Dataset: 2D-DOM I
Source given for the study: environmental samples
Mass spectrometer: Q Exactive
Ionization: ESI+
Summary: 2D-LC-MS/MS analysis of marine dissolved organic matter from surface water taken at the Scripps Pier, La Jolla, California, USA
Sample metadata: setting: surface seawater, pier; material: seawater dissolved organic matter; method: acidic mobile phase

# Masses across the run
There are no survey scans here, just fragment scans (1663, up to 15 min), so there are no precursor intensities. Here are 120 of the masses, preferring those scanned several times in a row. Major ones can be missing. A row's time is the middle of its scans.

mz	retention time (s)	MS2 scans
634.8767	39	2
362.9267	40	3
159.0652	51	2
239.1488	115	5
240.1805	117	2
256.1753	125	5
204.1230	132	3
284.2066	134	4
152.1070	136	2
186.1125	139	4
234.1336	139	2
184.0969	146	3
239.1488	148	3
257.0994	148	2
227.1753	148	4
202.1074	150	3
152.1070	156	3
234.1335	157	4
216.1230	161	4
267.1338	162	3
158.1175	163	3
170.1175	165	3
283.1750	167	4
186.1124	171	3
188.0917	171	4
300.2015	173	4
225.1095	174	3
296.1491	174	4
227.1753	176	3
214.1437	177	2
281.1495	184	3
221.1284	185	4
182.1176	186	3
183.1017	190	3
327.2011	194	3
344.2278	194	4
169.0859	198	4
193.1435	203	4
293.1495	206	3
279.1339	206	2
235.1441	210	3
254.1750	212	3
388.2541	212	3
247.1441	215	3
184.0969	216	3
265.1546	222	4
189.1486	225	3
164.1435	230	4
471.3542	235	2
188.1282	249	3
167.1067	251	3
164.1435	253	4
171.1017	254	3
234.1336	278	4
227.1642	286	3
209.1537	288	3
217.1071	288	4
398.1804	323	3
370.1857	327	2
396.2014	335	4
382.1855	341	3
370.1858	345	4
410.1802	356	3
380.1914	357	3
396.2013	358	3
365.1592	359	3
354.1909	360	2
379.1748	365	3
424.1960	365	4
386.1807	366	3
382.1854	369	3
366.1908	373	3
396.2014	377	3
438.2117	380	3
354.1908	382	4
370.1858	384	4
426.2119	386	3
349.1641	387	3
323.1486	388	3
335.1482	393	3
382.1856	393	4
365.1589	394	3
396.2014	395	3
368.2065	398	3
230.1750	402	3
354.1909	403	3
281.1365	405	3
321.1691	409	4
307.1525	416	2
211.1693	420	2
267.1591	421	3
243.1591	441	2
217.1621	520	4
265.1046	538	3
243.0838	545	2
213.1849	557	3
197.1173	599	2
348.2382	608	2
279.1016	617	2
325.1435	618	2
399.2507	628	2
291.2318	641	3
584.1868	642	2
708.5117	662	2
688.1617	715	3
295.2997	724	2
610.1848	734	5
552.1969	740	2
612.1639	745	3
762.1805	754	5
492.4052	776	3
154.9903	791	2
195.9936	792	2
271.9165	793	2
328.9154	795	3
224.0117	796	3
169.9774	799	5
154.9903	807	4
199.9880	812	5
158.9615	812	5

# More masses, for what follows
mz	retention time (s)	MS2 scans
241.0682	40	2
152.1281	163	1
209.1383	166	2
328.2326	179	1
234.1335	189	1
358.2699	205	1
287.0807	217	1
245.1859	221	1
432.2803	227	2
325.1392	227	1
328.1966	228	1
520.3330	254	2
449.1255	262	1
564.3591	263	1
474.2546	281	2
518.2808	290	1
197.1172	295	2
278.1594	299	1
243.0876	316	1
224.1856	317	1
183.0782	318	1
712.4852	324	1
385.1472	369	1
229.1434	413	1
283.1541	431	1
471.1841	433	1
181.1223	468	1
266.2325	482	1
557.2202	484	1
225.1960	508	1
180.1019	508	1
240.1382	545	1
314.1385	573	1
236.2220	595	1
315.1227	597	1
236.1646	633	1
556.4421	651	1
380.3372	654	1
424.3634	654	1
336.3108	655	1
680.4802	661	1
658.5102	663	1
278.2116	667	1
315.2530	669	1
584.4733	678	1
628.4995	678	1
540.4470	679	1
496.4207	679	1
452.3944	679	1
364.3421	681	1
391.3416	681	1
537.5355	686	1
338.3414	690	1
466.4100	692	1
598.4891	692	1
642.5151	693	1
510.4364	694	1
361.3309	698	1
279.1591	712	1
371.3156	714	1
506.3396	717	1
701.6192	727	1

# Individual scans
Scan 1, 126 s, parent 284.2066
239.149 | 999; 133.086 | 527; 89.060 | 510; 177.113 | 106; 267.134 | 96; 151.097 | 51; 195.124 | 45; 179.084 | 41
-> Tentatively 3,6,9,12,15-Pentaoxaheptadecan-1-ol, CCOCCOCCOCCOCCOCCO (C12H26O6, [M+NH4]+). Estimated probability 0.54. Class: Organooxygen compounds.
Fragment ions:
239.149 = C10H23O6+ loss of C2H7N
195.124 = C8H19O5+ loss of C4H11NO
151.097 = C6H15O4+
133.086 = C6H13O3+
89.060 = C4H9O2+
Structure candidates for C12H26O6 [M+NH4]+, most likely first:
3,6,9,12,15-Pentaoxaheptadecan-1-ol, CCOCCOCCOCCOCCOCCO (54%)
other (46%)

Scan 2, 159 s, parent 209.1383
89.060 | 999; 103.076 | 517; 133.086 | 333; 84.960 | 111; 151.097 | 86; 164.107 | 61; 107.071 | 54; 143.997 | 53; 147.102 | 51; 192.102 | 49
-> Likely COCCOCCOCCOCCO (C9H20O5, [M+H]+). Estimated probability 0.79. Class: Organooxygen compounds.
Fragment ions:
151.097 = C6H15O4+ from *OCCOCCOCCO
147.102 = C7H15O3+ from *CCOCCOCCOC
133.086 = C6H13O3+ loss of C3H8O2
107.071 = C4H11O3+ from *OCCOCCO
103.076 = C5H11O2+ from *CCOCCOC
89.060 = C4H9O2+
Structure candidates for C9H20O5 [M+H]+, most likely first:
COCCOCCOCCOCCO (79%)
other (21%)

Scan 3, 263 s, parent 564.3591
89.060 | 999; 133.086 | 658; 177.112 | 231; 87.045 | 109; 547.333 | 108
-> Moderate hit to dodecaethylene glycol, OCCOCCOCCOCCOCCOCCOCCOCCOCCOCCOCCOCCO; C24H50O13 as [M+NH4]+. The formula is firmer than the structure.
Fragment ions:
547.333 = C24H51O13+ loss of NH3
177.112 = C8H17O4+
133.086 = C6H13O3+
89.060 = C4H9O2+
87.045 = C4H7O2+

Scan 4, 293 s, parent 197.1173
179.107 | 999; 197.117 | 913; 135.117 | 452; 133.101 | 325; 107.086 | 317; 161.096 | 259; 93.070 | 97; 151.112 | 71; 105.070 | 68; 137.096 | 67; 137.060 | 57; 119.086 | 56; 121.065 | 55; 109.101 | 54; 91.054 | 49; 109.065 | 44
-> Loliolide, C11H16O3, [M+H]+, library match (level 2). SMILES CC1(C)CC(O)CC2(C)OC(=O)C=C12.
Fragment ions:
197.117 = precursor
179.107 = C11H15O2+ loss of H2O
161.096 = C11H13O+ loss of 2 H2O
151.112 = C10H15O+ loss of CH2O2
137.096 = C9H13O+ loss of C2H4O2
137.060 = C8H9O2+ loss of C3H8O
135.117 = C10H15+ loss of CH2O3
133.101 = C10H13+ loss of CH2O2 + H2O
121.065 = C8H9O+ loss of C3H8O2
119.086 = C9H11+ loss of C2H6O3
109.101 = C8H13+ loss of C3H4O3
109.065 = C7H9O+ loss of C4H8O2
107.086 = C8H11+ loss of C3H6O3
105.070 = C8H9+ loss of C3H8O3
93.070 = C7H9+
91.054 = C7H7+

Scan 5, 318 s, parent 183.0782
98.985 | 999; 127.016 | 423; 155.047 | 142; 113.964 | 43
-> [M+H]+ of C6H15O4P: Triethyl phosphate, CCOP(=O)(OCC)OCC. Estimated probability 0.98.
Fragment ions:
155.047 = C4H12O4P+ loss of C2H4
127.016 = C2H8O4P+ loss of C4H8
98.985 = H4O4P+ loss of C6H12
Structure candidates for C6H15O4P [M+H]+, most likely first:
Triethyl phosphate, CCOP(=O)(OCC)OCC (98%)
other (2%)

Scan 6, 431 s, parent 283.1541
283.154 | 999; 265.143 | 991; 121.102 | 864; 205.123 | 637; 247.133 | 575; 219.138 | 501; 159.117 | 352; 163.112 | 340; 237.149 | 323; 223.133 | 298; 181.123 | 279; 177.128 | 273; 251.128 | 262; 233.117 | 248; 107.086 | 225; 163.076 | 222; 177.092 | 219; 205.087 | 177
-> Likely artemisinin, CC1CCC2C(C)C(=O)OC3OC4(C)CCC1C32OO4 or a close isomer (C15H22O5, [M+H]+). Estimated probability 0.75.
Fragment ions:
283.154 = precursor
265.143 = C15H21O4+ loss of H2O
251.128 = C14H19O4+ loss of CH4O
247.133 = C15H19O3+ loss of 2 H2O
237.149 = C14H21O3+ loss of CH2O2
233.117 = C14H17O3+
223.133 = C13H19O3+ loss of C2H4O2
219.138 = C14H19O2+ loss of CH2O2 + H2O
205.123 = C13H17O2+ loss of C2H6O3
205.087 = C12H13O3+
181.123 = C11H17O2+
177.128 = C12H17O+
177.092 = C11H13O2+
163.112 = C11H15O+
163.076 = C10H11O2+
159.117 = C12H15+
121.102 = C9H13+
107.086 = C8H11+
Structure candidates for C15H22O5 [M+H]+, most likely first:
artemisinin, CC1CCC2C(C)C(=O)OC3OC4(C)CCC1C32OO4 (44%)
CCC1C(=O)OC2OC3(C)CCC4CCCC1C42OO3 (12%)
CC1CCC2CC(=O)OC3(C)OC4(C)CCC1C23OO4 (7%)
CC1CCC2C(C)C(=O)OC2C(C)(C=O)C1CC(=O)O (5%)
CC1C(=O)OC2OC3(C)CCC4(C)CCCC1C24OO3 (4%)
other (28%)

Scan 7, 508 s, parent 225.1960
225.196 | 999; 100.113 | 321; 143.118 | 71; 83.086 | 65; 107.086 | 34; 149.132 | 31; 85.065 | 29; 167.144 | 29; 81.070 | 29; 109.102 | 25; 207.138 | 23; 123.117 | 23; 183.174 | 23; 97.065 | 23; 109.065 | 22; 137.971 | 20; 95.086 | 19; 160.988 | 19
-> Tentatively Dicyclohexylurea, O=C(NC1CCCCC1)NC1CCCCC1 (C13H24N2O, [M+H]+). A better scan would help confirm this. Estimated probability 0.66.
Fragment ions:
225.196 = precursor
183.174 = C12H23O+ loss of CH2N2
167.144 = C11H19O+ loss of C2H6N2
149.132 = C11H17+ loss of C2H8N2O
143.118 = C7H15N2O+ loss of C6H10
123.117 = C9H15+
109.102 = C8H13+
109.065 = C7H9O+
107.086 = C8H11+
100.113 = C6H14N+
97.065 = C6H9O+
95.086 = C7H11+
85.065 = C5H9O+
83.086 = C6H11+
81.070 = C6H9+
Structure candidates for C13H24N2O [M+H]+, most likely first:
Dicyclohexylurea, O=C(NC1CCCCC1)NC1CCCCC1 (66%)
other (34%)

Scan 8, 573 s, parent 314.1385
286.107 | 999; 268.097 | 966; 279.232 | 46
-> Likely Coumarin 314, CCOC(=O)c1cc2cc3c4c(c2oc1=O)CCCN4CCC3 (C18H19NO4, [M+H]+). Estimated probability 0.88. Class: Coumarins and derivatives.
Fragment ions:
286.107 = C16H16NO4+ loss of C2H4
268.097 = C16H14NO3+ loss of C2H6O
Structure candidates for C18H19NO4 [M+H]+, most likely first:
Coumarin 314, CCOC(=O)c1cc2cc3c4c(c2oc1=O)CCCN4CCC3 (88%)
other (12%)

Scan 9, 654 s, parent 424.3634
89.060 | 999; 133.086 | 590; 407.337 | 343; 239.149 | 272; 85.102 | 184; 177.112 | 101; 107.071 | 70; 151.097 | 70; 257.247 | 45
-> Likely Laureth-5, CCCCCCCCCCCCOCCOCCOCCOCCOCCO or a close isomer (C22H46O6, [M+NH4]+). Estimated probability 0.82.
Fragment ions:
407.337 = C22H47O6+ loss of NH3
239.149 = C10H23O6+
151.097 = C6H15O4+
107.071 = C4H11O3+
85.102 = C6H13+

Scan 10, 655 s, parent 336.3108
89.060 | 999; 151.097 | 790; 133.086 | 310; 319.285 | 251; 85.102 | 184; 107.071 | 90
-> Likely Triethylene Glycol Monododecyl Ether, CCCCCCCCCCCCOCCOCCOCCO or a close isomer (C18H38O4, [M+NH4]+). Estimated probability 0.72.
Fragment ions:
319.285 = C18H39O4+ loss of NH3
151.097 = C6H15O4+
107.071 = C4H11O3+
85.102 = C6H13+

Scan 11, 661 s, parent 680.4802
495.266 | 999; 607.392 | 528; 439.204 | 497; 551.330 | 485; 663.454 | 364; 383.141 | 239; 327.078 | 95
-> Likely Tris(2,4-di-tert-butylphenyl)phosphate, CC(C)(C)c1ccc(OP(=O)(Oc2ccc(C(C)(C)C)cc2C(C)(C)C)Oc2ccc(C(C)(C)C)cc2C(C)(C)C)c(C(C)(C)C)c1 (C42H63O4P, [M+NH4]+). Estimated probability 0.84.
Fragment ions:
663.454 = C42H64O4P+ loss of NH3
607.392 = C38H56O4P+ loss of C4H11N
551.330 = C34H48O4P+
495.266 = C30H40O4P+
439.204 = C26H32O4P+
383.141 = C22H24O4P+
327.078 = C18H16O4P+
Structure candidates for C42H63O4P [M+NH4]+, most likely first:
Tris(2,4-di-tert-butylphenyl)phosphate, CC(C)(C)c1ccc(OP(=O)(Oc2ccc(C(C)(C)C)cc2C(C)(C)C)Oc2ccc(C(C)(C)C)cc2C(C)(C)C)c(C(C)(C)C)c1 (84%)
other (16%)

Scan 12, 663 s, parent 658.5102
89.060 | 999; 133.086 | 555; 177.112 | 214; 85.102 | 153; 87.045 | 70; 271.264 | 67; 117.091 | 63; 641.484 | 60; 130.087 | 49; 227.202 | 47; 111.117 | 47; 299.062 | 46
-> [M+NH4]+ of C33H68O11; a weak lead is C13-Alcohol-10-ethoxylate, CCCCCCCCCCCCCOCCOCCOCCOCCOCCOCCOCCOCCOCCOCCO or something close to it. Estimated probability 0.52. Class: Organooxygen compounds.
Fragment ions:
641.484 = C33H69O11+ loss of NH3
271.264 = C17H35O2+
177.112 = C8H17O4+
133.086 = C6H13O3+
117.091 = C6H13O2+
111.117 = C8H15+
89.060 = C4H9O2+
87.045 = C4H7O2+
85.102 = C6H13+
Structure candidates for C33H68O11 [M+NH4]+, most likely first:
C13-Alcohol-10-ethoxylate, CCCCCCCCCCCCCOCCOCCOCCOCCOCCOCCOCCOCCOCCOCCO (41%)
CC(C)CCCCCCCCCCOCCOCCOCCOCCOCCOCCOCCOCCOCCOCCO (5%)
other (54%)

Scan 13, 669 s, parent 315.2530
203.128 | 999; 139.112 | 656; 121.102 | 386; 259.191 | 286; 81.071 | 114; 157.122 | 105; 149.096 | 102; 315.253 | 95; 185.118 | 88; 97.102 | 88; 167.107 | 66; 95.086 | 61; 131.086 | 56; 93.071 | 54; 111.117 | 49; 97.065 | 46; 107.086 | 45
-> Neutral formula C18H34O4 ([M+H]+); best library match Dibutyl sebacate, SMILES C(CC)COC(=O)CCCCCCCCC(=O)OCCCC.
Fragment ions:
315.253 = precursor
259.191 = C14H27O4+ from *OC(=O)CCCCCCCCC(=O)OCCCC
203.128 = C10H19O4+
185.118 = C10H17O3+
167.107 = C10H15O2+
157.122 = C9H17O2+ from *CCCCC(=O)OCCCC
149.096 = C10H13O+
139.112 = C9H15O+
131.086 = C10H11+
121.102 = C9H13+
111.117 = C8H15+
107.086 = C8H11+
97.102 = C7H13+
97.065 = C6H9O+
93.071 = C7H9+
81.071 = C6H9+

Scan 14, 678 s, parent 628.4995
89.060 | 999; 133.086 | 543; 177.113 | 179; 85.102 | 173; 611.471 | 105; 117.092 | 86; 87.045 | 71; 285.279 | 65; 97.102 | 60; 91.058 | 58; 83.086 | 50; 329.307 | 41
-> [M+NH4]+ of C32H66O10; a weak lead is CCCCCCCCCCCCCCOCCOCCOCCOCCOCCOCCOCCOCCOCCO or something close to it. Estimated probability 0.62.
Fragment ions:
285.279 = C18H37O2+
177.113 = C8H17O4+
133.086 = C6H13O3+
117.092 = C6H13O2+
97.102 = C7H13+
89.060 = C4H9O2+
87.045 = C4H7O2+
85.102 = C6H13+
83.086 = C6H11+

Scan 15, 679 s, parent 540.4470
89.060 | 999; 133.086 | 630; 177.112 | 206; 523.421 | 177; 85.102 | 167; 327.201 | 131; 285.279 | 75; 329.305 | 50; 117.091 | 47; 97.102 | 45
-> [M+NH4]+ of C28H58O8; a weak lead is CCCCCCCCCCCCCCOCCOCCOCCOCCOCCOCCOCCO or something close to it. Estimated probability 0.53. Class: Organooxygen compounds.
Fragment ions:
523.421 = C28H59O8+ loss of NH3
327.201 = C14H31O8+
285.279 = C18H37O2+
117.091 = C6H13O2+
97.102 = C7H13+
85.102 = C6H13+

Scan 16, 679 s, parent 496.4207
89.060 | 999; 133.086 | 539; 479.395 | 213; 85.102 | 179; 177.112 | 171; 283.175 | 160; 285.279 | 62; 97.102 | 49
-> [M+NH4]+ of C26H54O7; a weak lead is 3,6,9,12,15,18-Hexaoxadotriacontan-1-ol, CCCCCCCCCCCCCCOCCOCCOCCOCCOCCOCCO or something close to it. Estimated probability 0.59.
Fragment ions:
479.395 = C26H55O7+ loss of NH3
283.175 = C12H27O7+
97.102 = C7H13+
85.102 = C6H13+

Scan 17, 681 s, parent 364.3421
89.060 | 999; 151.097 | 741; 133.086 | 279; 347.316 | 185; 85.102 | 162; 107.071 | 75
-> [M+NH4]+ of C20H42O4; a weak lead is 2-[2-(2-tetradecoxyethoxy)ethoxy]ethanol, CCCCCCCCCCCCCCOCCOCCOCCO or something close to it. Estimated probability 0.61.
Fragment ions:
347.316 = C20H43O4+ loss of NH3
151.097 = C6H15O4+
107.071 = C4H11O3+
85.102 = C6H13+

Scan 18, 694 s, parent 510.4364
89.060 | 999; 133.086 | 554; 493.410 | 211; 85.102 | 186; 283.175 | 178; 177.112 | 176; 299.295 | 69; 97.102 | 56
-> [M+NH4]+ of C27H56O7; a weak lead is CCCCCCCCCCCCCCCOCCOCCOCCOCCOCCOCCO or something close to it. Estimated probability 0.51.
Fragment ions:
493.410 = C27H57O7+ loss of NH3
283.175 = C12H27O7+
97.102 = C7H13+
85.102 = C6H13+

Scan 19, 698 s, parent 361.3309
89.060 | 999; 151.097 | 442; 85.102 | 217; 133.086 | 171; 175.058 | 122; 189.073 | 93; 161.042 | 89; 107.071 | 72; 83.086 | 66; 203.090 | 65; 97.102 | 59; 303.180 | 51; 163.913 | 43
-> Likely 2-[2-(2-pentadecoxyethoxy)ethoxy]ethanol, CCCCCCCCCCCCCCCOCCOCCOCCO or a close isomer (C21H44O4, [M+H]+). Estimated probability 0.73.
Fragment ions:
151.097 = C6H15O4+
107.071 = C4H11O3+
97.102 = C7H13+
85.102 = C6H13+
83.086 = C6H11+

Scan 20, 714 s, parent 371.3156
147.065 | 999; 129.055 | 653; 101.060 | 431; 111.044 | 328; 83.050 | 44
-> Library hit: Di(2-ethylhexyl) adipate; C22H42O4; [M+H]+; C(CCCC(=O)OCC(CC)CCCC)C(=O)OCC(CC)CCCC.
Fragment ions:
147.065 = C6H11O4+
129.055 = C6H9O3+
111.044 = C6H7O2+
101.060 = C5H9O2+

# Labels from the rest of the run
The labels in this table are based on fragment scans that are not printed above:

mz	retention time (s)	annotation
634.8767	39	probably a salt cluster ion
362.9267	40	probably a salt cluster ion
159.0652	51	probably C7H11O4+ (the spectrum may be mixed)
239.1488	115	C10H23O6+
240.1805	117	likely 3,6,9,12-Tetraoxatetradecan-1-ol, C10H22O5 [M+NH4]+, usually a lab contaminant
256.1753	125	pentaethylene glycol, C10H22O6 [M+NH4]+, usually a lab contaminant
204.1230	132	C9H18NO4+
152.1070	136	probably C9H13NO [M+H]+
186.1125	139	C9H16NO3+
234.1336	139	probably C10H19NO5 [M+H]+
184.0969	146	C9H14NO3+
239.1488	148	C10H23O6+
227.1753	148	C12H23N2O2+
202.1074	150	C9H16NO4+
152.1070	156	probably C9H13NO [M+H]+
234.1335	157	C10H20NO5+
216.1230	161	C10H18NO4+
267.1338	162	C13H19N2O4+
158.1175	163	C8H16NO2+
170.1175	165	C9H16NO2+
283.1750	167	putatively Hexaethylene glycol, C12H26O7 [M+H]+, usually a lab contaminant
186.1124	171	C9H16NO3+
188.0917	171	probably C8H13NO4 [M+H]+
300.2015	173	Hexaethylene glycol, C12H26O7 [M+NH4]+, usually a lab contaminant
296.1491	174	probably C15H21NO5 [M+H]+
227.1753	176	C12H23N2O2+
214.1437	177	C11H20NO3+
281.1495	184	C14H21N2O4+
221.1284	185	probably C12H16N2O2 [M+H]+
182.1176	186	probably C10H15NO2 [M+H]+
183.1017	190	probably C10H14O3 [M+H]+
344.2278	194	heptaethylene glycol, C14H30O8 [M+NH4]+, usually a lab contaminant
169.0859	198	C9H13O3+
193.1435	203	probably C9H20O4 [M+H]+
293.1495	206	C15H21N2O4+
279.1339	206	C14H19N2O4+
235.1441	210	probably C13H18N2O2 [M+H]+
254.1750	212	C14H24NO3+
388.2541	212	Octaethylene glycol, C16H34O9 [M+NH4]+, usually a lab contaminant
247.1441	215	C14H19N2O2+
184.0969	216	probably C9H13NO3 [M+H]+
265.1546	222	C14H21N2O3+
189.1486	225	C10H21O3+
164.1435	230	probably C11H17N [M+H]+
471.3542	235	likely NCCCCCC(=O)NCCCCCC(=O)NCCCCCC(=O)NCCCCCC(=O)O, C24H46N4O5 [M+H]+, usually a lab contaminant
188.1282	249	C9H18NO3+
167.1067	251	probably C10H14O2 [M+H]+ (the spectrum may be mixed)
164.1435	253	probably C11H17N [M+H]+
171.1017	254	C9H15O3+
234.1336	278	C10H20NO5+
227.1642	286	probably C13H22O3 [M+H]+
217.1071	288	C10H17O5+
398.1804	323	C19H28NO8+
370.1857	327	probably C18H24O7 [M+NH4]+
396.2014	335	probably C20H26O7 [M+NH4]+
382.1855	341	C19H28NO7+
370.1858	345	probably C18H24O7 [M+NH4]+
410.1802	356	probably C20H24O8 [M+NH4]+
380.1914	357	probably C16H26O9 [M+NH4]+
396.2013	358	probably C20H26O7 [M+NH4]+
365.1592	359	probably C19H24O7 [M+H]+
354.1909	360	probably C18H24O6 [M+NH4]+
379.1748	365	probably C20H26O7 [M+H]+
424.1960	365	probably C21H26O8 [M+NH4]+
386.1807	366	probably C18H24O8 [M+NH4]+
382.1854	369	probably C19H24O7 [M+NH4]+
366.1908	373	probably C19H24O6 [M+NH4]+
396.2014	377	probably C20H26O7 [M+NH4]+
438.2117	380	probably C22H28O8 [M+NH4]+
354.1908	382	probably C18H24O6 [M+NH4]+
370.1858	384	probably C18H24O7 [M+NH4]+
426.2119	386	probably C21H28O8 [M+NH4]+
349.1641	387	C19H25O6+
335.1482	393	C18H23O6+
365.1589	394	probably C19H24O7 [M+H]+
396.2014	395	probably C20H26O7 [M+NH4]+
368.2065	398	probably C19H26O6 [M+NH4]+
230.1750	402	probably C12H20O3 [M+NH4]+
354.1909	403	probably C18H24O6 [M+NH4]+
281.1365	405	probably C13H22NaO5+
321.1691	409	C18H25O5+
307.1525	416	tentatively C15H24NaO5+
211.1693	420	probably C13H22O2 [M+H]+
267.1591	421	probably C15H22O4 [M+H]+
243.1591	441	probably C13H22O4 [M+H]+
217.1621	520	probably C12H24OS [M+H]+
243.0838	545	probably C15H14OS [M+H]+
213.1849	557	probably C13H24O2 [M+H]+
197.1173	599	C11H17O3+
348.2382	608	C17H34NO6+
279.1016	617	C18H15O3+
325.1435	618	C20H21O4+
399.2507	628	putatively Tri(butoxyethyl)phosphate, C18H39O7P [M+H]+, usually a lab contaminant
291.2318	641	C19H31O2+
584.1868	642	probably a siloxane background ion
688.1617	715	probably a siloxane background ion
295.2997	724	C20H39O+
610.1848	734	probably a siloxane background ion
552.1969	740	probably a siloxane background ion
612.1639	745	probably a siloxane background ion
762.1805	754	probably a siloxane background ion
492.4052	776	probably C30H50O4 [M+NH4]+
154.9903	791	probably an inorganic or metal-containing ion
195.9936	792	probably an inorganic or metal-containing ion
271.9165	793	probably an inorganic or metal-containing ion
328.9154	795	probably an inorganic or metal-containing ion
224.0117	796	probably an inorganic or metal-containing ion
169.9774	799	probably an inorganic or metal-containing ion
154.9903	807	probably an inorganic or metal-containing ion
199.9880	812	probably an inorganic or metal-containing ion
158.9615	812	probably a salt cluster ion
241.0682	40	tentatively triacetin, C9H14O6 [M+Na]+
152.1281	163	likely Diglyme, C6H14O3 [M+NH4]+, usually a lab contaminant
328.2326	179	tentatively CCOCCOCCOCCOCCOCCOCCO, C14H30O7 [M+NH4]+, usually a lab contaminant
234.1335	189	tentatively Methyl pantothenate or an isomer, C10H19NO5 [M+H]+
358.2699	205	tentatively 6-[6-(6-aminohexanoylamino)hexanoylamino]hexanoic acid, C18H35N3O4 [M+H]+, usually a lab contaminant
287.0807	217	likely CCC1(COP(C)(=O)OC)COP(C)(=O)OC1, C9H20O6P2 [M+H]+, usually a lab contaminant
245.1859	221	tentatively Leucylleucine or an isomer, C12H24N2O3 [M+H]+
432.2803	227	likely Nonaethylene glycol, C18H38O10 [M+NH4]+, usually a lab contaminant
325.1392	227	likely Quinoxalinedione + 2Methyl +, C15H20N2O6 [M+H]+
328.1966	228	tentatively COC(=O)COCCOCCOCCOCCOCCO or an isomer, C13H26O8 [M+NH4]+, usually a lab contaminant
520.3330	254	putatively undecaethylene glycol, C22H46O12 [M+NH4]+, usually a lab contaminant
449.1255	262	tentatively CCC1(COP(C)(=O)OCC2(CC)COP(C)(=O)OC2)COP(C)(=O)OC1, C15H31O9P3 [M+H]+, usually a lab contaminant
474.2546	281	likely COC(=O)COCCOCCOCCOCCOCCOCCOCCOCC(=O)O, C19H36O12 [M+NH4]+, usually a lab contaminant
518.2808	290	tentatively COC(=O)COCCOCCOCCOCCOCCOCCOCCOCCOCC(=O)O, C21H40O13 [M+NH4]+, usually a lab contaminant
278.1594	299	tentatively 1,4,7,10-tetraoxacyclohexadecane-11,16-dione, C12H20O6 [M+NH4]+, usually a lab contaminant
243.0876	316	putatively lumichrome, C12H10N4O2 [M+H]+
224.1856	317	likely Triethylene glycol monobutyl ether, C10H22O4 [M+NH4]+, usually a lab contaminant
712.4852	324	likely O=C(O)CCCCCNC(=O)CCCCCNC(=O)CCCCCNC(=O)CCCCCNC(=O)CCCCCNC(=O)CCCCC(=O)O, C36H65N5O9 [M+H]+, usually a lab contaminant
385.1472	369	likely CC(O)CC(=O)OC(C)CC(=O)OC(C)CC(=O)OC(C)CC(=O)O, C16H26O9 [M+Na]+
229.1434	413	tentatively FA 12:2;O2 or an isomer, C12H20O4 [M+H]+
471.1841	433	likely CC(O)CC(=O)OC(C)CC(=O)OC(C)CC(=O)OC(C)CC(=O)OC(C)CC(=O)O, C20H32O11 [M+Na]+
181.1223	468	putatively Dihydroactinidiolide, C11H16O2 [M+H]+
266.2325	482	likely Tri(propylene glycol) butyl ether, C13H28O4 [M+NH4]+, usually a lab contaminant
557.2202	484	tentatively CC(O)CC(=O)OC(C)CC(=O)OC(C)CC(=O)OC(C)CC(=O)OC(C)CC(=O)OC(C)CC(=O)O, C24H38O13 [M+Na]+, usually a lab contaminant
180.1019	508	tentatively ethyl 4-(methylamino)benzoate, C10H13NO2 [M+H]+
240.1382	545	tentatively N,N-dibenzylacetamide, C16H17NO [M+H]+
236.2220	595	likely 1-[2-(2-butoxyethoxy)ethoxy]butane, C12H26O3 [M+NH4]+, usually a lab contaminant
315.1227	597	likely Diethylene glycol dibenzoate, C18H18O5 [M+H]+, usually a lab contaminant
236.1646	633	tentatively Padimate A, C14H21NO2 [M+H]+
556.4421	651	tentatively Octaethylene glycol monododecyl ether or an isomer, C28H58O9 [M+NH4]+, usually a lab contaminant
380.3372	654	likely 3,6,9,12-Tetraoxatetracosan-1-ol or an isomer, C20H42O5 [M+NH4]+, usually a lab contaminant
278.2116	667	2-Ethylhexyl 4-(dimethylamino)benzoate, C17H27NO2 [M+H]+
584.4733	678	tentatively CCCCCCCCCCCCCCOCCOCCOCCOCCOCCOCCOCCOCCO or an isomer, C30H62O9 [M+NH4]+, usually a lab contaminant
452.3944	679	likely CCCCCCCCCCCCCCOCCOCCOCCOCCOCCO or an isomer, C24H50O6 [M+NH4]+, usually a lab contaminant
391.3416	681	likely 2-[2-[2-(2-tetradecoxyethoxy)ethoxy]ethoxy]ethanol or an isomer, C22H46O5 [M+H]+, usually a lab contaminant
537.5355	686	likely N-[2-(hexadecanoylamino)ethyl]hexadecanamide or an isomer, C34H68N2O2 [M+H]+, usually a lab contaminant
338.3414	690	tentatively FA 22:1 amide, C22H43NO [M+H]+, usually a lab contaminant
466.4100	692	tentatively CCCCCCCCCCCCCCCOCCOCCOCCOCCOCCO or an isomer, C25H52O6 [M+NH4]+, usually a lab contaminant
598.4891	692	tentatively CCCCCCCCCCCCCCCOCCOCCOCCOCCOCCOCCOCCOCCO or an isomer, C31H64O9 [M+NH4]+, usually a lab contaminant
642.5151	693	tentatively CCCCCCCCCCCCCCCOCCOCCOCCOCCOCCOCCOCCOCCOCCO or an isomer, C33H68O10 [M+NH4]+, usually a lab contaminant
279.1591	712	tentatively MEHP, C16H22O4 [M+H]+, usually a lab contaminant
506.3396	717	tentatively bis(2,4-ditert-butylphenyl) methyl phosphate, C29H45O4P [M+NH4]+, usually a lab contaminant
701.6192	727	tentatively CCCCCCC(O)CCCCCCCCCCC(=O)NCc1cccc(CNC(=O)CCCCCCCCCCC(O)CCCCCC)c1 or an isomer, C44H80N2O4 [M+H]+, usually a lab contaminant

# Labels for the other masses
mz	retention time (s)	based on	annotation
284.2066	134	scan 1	tentatively 3,6,9,12,15-Pentaoxaheptadecan-1-ol, C12H26O6 [M+NH4]+, usually a lab contaminant
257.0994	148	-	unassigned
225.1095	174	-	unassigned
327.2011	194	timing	probably [M+H]+ of the molecule that gives 344.2278 (heptaethylene glycol), usually a lab contaminant
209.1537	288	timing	probably [M+H-H2O]+ of the molecule that gives 227.1642 (C13H22O3)
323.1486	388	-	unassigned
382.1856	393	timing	probably [M+NH4]+ of the molecule that gives 365.1589 (C19H24O7)
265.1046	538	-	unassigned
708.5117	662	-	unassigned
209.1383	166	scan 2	likely COCCOCCOCCOCCO, C9H20O5 [M+H]+, usually a lab contaminant
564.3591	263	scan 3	tentatively dodecaethylene glycol or an isomer, C24H50O13 [M+NH4]+, usually a lab contaminant
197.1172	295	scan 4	putatively Loliolide, C11H16O3 [M+H]+
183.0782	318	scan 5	Triethyl phosphate, C6H15O4P [M+H]+, usually a lab contaminant
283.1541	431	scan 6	likely artemisinin or an isomer, C15H22O5 [M+H]+
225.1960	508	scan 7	tentatively Dicyclohexylurea, C13H24N2O [M+H]+, usually a lab contaminant
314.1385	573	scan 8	likely Coumarin 314, C18H19NO4 [M+H]+, usually a lab contaminant
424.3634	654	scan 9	likely Laureth-5 or an isomer, C22H46O6 [M+NH4]+, usually a lab contaminant
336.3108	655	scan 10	likely Triethylene Glycol Monododecyl Ether or an isomer, C18H38O4 [M+NH4]+, usually a lab contaminant
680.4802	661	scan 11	likely Tris(2,4-di-tert-butylphenyl)phosphate, C42H63O4P [M+NH4]+, usually a lab contaminant
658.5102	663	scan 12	tentatively C13-Alcohol-10-ethoxylate or an isomer, C33H68O11 [M+NH4]+, usually a lab contaminant
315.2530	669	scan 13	putatively Dibutyl sebacate, C18H34O4 [M+H]+, usually a lab contaminant
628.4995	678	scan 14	tentatively CCCCCCCCCCCCCCOCCOCCOCCOCCOCCOCCOCCOCCOCCO or an isomer, C32H66O10 [M+NH4]+, usually a lab contaminant
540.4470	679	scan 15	tentatively CCCCCCCCCCCCCCOCCOCCOCCOCCOCCOCCOCCO or an isomer, C28H58O8 [M+NH4]+, usually a lab contaminant
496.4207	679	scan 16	tentatively 3,6,9,12,15,18-Hexaoxadotriacontan-1-ol or an isomer, C26H54O7 [M+NH4]+, usually a lab contaminant
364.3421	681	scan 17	tentatively 2-[2-(2-tetradecoxyethoxy)ethoxy]ethanol or an isomer, C20H42O4 [M+NH4]+, usually a lab contaminant
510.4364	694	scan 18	tentatively CCCCCCCCCCCCCCCOCCOCCOCCOCCOCCOCCO or an isomer, C27H56O7 [M+NH4]+, usually a lab contaminant
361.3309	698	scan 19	likely 2-[2-(2-pentadecoxyethoxy)ethoxy]ethanol or an isomer, C21H44O4 [M+H]+, usually a lab contaminant
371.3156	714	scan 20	putatively Di(2-ethylhexyl) adipate, C22H42O4 [M+H]+, usually a lab contaminant

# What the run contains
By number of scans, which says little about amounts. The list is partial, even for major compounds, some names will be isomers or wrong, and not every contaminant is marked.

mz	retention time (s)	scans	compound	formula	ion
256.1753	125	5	pentaethylene glycol, usually a lab contaminant	C10H22O6	[M+NH4]+
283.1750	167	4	putatively Hexaethylene glycol, usually a lab contaminant	C12H26O7	[M+H]+
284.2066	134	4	tentatively 3,6,9,12,15-Pentaoxaheptadecan-1-ol, usually a lab contaminant	C12H26O6	[M+NH4]+
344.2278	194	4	heptaethylene glycol, usually a lab contaminant	C14H30O8	[M+NH4]+
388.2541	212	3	Octaethylene glycol, usually a lab contaminant	C16H34O9	[M+NH4]+
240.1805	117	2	likely 3,6,9,12-Tetraoxatetradecan-1-ol, usually a lab contaminant	C10H22O5	[M+NH4]+
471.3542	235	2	likely NCCCCCC(=O)NCCCCCC(=O)NCCCCCC(=O)NCCCCCC(=O)O, usually a lab contaminant	C24H46N4O5	[M+H]+
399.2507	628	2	putatively Tri(butoxyethyl)phosphate, usually a lab contaminant	C18H39O7P	[M+H]+
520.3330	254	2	putatively undecaethylene glycol, usually a lab contaminant	C22H46O12	[M+NH4]+
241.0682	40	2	tentatively triacetin	C9H14O6	[M+Na]+
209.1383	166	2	likely COCCOCCOCCOCCO, usually a lab contaminant	C9H20O5	[M+H]+
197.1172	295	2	putatively Loliolide	C11H16O3	[M+H]+
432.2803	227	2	likely Nonaethylene glycol, usually a lab contaminant	C18H38O10	[M+NH4]+
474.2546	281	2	likely COC(=O)COCCOCCOCCOCCOCCOCCOCCOCC(=O)O, usually a lab contaminant	C19H36O12	[M+NH4]+
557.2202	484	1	tentatively CC(O)CC(=O)OC(C)CC(=O)OC(C)CC(=O)OC(C)CC(=O)OC(C)CC(=O)OC(C)CC(=O)O, usually a lab contaminant	C24H38O13	[M+Na]+
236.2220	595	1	likely 1-[2-(2-butoxyethoxy)ethoxy]butane, usually a lab contaminant	C12H26O3	[M+NH4]+
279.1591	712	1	tentatively MEHP, usually a lab contaminant	C16H22O4	[M+H]+
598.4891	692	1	tentatively CCCCCCCCCCCCCCCOCCOCCOCCOCCOCCOCCOCCOCCO or an isomer, usually a lab contaminant	C31H64O9	[M+NH4]+
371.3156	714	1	putatively Di(2-ethylhexyl) adipate, usually a lab contaminant	C22H42O4	[M+H]+
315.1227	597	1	likely Diethylene glycol dibenzoate, usually a lab contaminant	C18H18O5	[M+H]+
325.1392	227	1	likely Quinoxalinedione + 2Methyl +	C15H20N2O6	[M+H]+
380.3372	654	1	likely 3,6,9,12-Tetraoxatetracosan-1-ol or an isomer, usually a lab contaminant	C20H42O5	[M+NH4]+
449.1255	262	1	tentatively CCC1(COP(C)(=O)OCC2(CC)COP(C)(=O)OC2)COP(C)(=O)OC1, usually a lab contaminant	C15H31O9P3	[M+H]+
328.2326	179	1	tentatively CCOCCOCCOCCOCCOCCOCCO, usually a lab contaminant	C14H30O7	[M+NH4]+
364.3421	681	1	tentatively 2-[2-(2-tetradecoxyethoxy)ethoxy]ethanol or an isomer, usually a lab contaminant	C20H42O4	[M+NH4]+
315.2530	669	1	putatively Dibutyl sebacate, usually a lab contaminant	C18H34O4	[M+H]+
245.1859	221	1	tentatively Leucylleucine or an isomer	C12H24N2O3	[M+H]+
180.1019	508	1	tentatively ethyl 4-(methylamino)benzoate	C10H13NO2	[M+H]+
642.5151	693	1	tentatively CCCCCCCCCCCCCCCOCCOCCOCCOCCOCCOCCOCCOCCOCCO or an isomer, usually a lab contaminant	C33H68O10	[M+NH4]+
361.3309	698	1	likely 2-[2-(2-pentadecoxyethoxy)ethoxy]ethanol or an isomer, usually a lab contaminant	C21H44O4	[M+H]+
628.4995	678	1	tentatively CCCCCCCCCCCCCCOCCOCCOCCOCCOCCOCCOCCOCCOCCO or an isomer, usually a lab contaminant	C32H66O10	[M+NH4]+
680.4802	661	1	likely Tris(2,4-di-tert-butylphenyl)phosphate, usually a lab contaminant	C42H63O4P	[M+NH4]+
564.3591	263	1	tentatively dodecaethylene glycol or an isomer, usually a lab contaminant	C24H50O13	[M+NH4]+
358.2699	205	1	tentatively 6-[6-(6-aminohexanoylamino)hexanoylamino]hexanoic acid, usually a lab contaminant	C18H35N3O4	[M+H]+
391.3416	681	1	likely 2-[2-[2-(2-tetradecoxyethoxy)ethoxy]ethoxy]ethanol or an isomer, usually a lab contaminant	C22H46O5	[M+H]+
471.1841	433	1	likely CC(O)CC(=O)OC(C)CC(=O)OC(C)CC(=O)OC(C)CC(=O)OC(C)CC(=O)O	C20H32O11	[M+Na]+
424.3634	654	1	likely Laureth-5 or an isomer, usually a lab contaminant	C22H46O6	[M+NH4]+
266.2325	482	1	likely Tri(propylene glycol) butyl ether, usually a lab contaminant	C13H28O4	[M+NH4]+
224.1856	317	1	likely Triethylene glycol monobutyl ether, usually a lab contaminant	C10H22O4	[M+NH4]+
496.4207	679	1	tentatively 3,6,9,12,15,18-Hexaoxadotriacontan-1-ol or an isomer, usually a lab contaminant	C26H54O7	[M+NH4]+
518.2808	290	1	tentatively COC(=O)COCCOCCOCCOCCOCCOCCOCCOCCOCC(=O)O, usually a lab contaminant	C21H40O13	[M+NH4]+
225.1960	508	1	tentatively Dicyclohexylurea, usually a lab contaminant	C13H24N2O	[M+H]+
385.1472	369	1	likely CC(O)CC(=O)OC(C)CC(=O)OC(C)CC(=O)OC(C)CC(=O)O	C16H26O9	[M+Na]+
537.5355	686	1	likely N-[2-(hexadecanoylamino)ethyl]hexadecanamide or an isomer, usually a lab contaminant	C34H68N2O2	[M+H]+
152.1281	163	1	likely Diglyme, usually a lab contaminant	C6H14O3	[M+NH4]+
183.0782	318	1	Triethyl phosphate, usually a lab contaminant	C6H15O4P	[M+H]+
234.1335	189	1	tentatively Methyl pantothenate or an isomer	C10H19NO5	[M+H]+
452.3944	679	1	likely CCCCCCCCCCCCCCOCCOCCOCCOCCOCCO or an isomer, usually a lab contaminant	C24H50O6	[M+NH4]+
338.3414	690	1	tentatively FA 22:1 amide, usually a lab contaminant	C22H43NO	[M+H]+
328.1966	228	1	tentatively COC(=O)COCCOCCOCCOCCOCCO or an isomer, usually a lab contaminant	C13H26O8	[M+NH4]+
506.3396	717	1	tentatively bis(2,4-ditert-butylphenyl) methyl phosphate, usually a lab contaminant	C29H45O4P	[M+NH4]+
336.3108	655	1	likely Triethylene Glycol Monododecyl Ether or an isomer, usually a lab contaminant	C18H38O4	[M+NH4]+
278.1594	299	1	tentatively 1,4,7,10-tetraoxacyclohexadecane-11,16-dione, usually a lab contaminant	C12H20O6	[M+NH4]+
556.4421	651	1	tentatively Octaethylene glycol monododecyl ether or an isomer, usually a lab contaminant	C28H58O9	[M+NH4]+
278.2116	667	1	2-Ethylhexyl 4-(dimethylamino)benzoate	C17H27NO2	[M+H]+
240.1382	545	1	tentatively N,N-dibenzylacetamide	C16H17NO	[M+H]+
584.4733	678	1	tentatively CCCCCCCCCCCCCCOCCOCCOCCOCCOCCOCCOCCOCCO or an isomer, usually a lab contaminant	C30H62O9	[M+NH4]+
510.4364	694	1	tentatively CCCCCCCCCCCCCCCOCCOCCOCCOCCOCCOCCO or an isomer, usually a lab contaminant	C27H56O7	[M+NH4]+
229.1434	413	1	tentatively FA 12:2;O2 or an isomer	C12H20O4	[M+H]+
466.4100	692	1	tentatively CCCCCCCCCCCCCCCOCCOCCOCCOCCOCCO or an isomer, usually a lab contaminant	C25H52O6	[M+NH4]+
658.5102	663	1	tentatively C13-Alcohol-10-ethoxylate or an isomer, usually a lab contaminant	C33H68O11	[M+NH4]+
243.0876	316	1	putatively lumichrome	C12H10N4O2	[M+H]+
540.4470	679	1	tentatively CCCCCCCCCCCCCCOCCOCCOCCOCCOCCOCCOCCO or an isomer, usually a lab contaminant	C28H58O8	[M+NH4]+
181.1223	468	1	putatively Dihydroactinidiolide	C11H16O2	[M+H]+
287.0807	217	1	likely CCC1(COP(C)(=O)OC)COP(C)(=O)OC1, usually a lab contaminant	C9H20O6P2	[M+H]+
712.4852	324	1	likely O=C(O)CCCCCNC(=O)CCCCCNC(=O)CCCCCNC(=O)CCCCCNC(=O)CCCCCNC(=O)CCCCC(=O)O, usually a lab contaminant	C36H65N5O9	[M+H]+
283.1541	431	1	likely artemisinin or an isomer	C15H22O5	[M+H]+
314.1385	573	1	likely Coumarin 314, usually a lab contaminant	C18H19NO4	[M+H]+
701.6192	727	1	tentatively CCCCCCC(O)CCCCCCCCCCC(=O)NCc1cccc(CNC(=O)CCCCCCCCCCC(O)CCCCCC)c1 or an isomer, usually a lab contaminant	C44H80N2O4	[M+H]+
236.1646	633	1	tentatively Padimate A	C14H21NO2	[M+H]+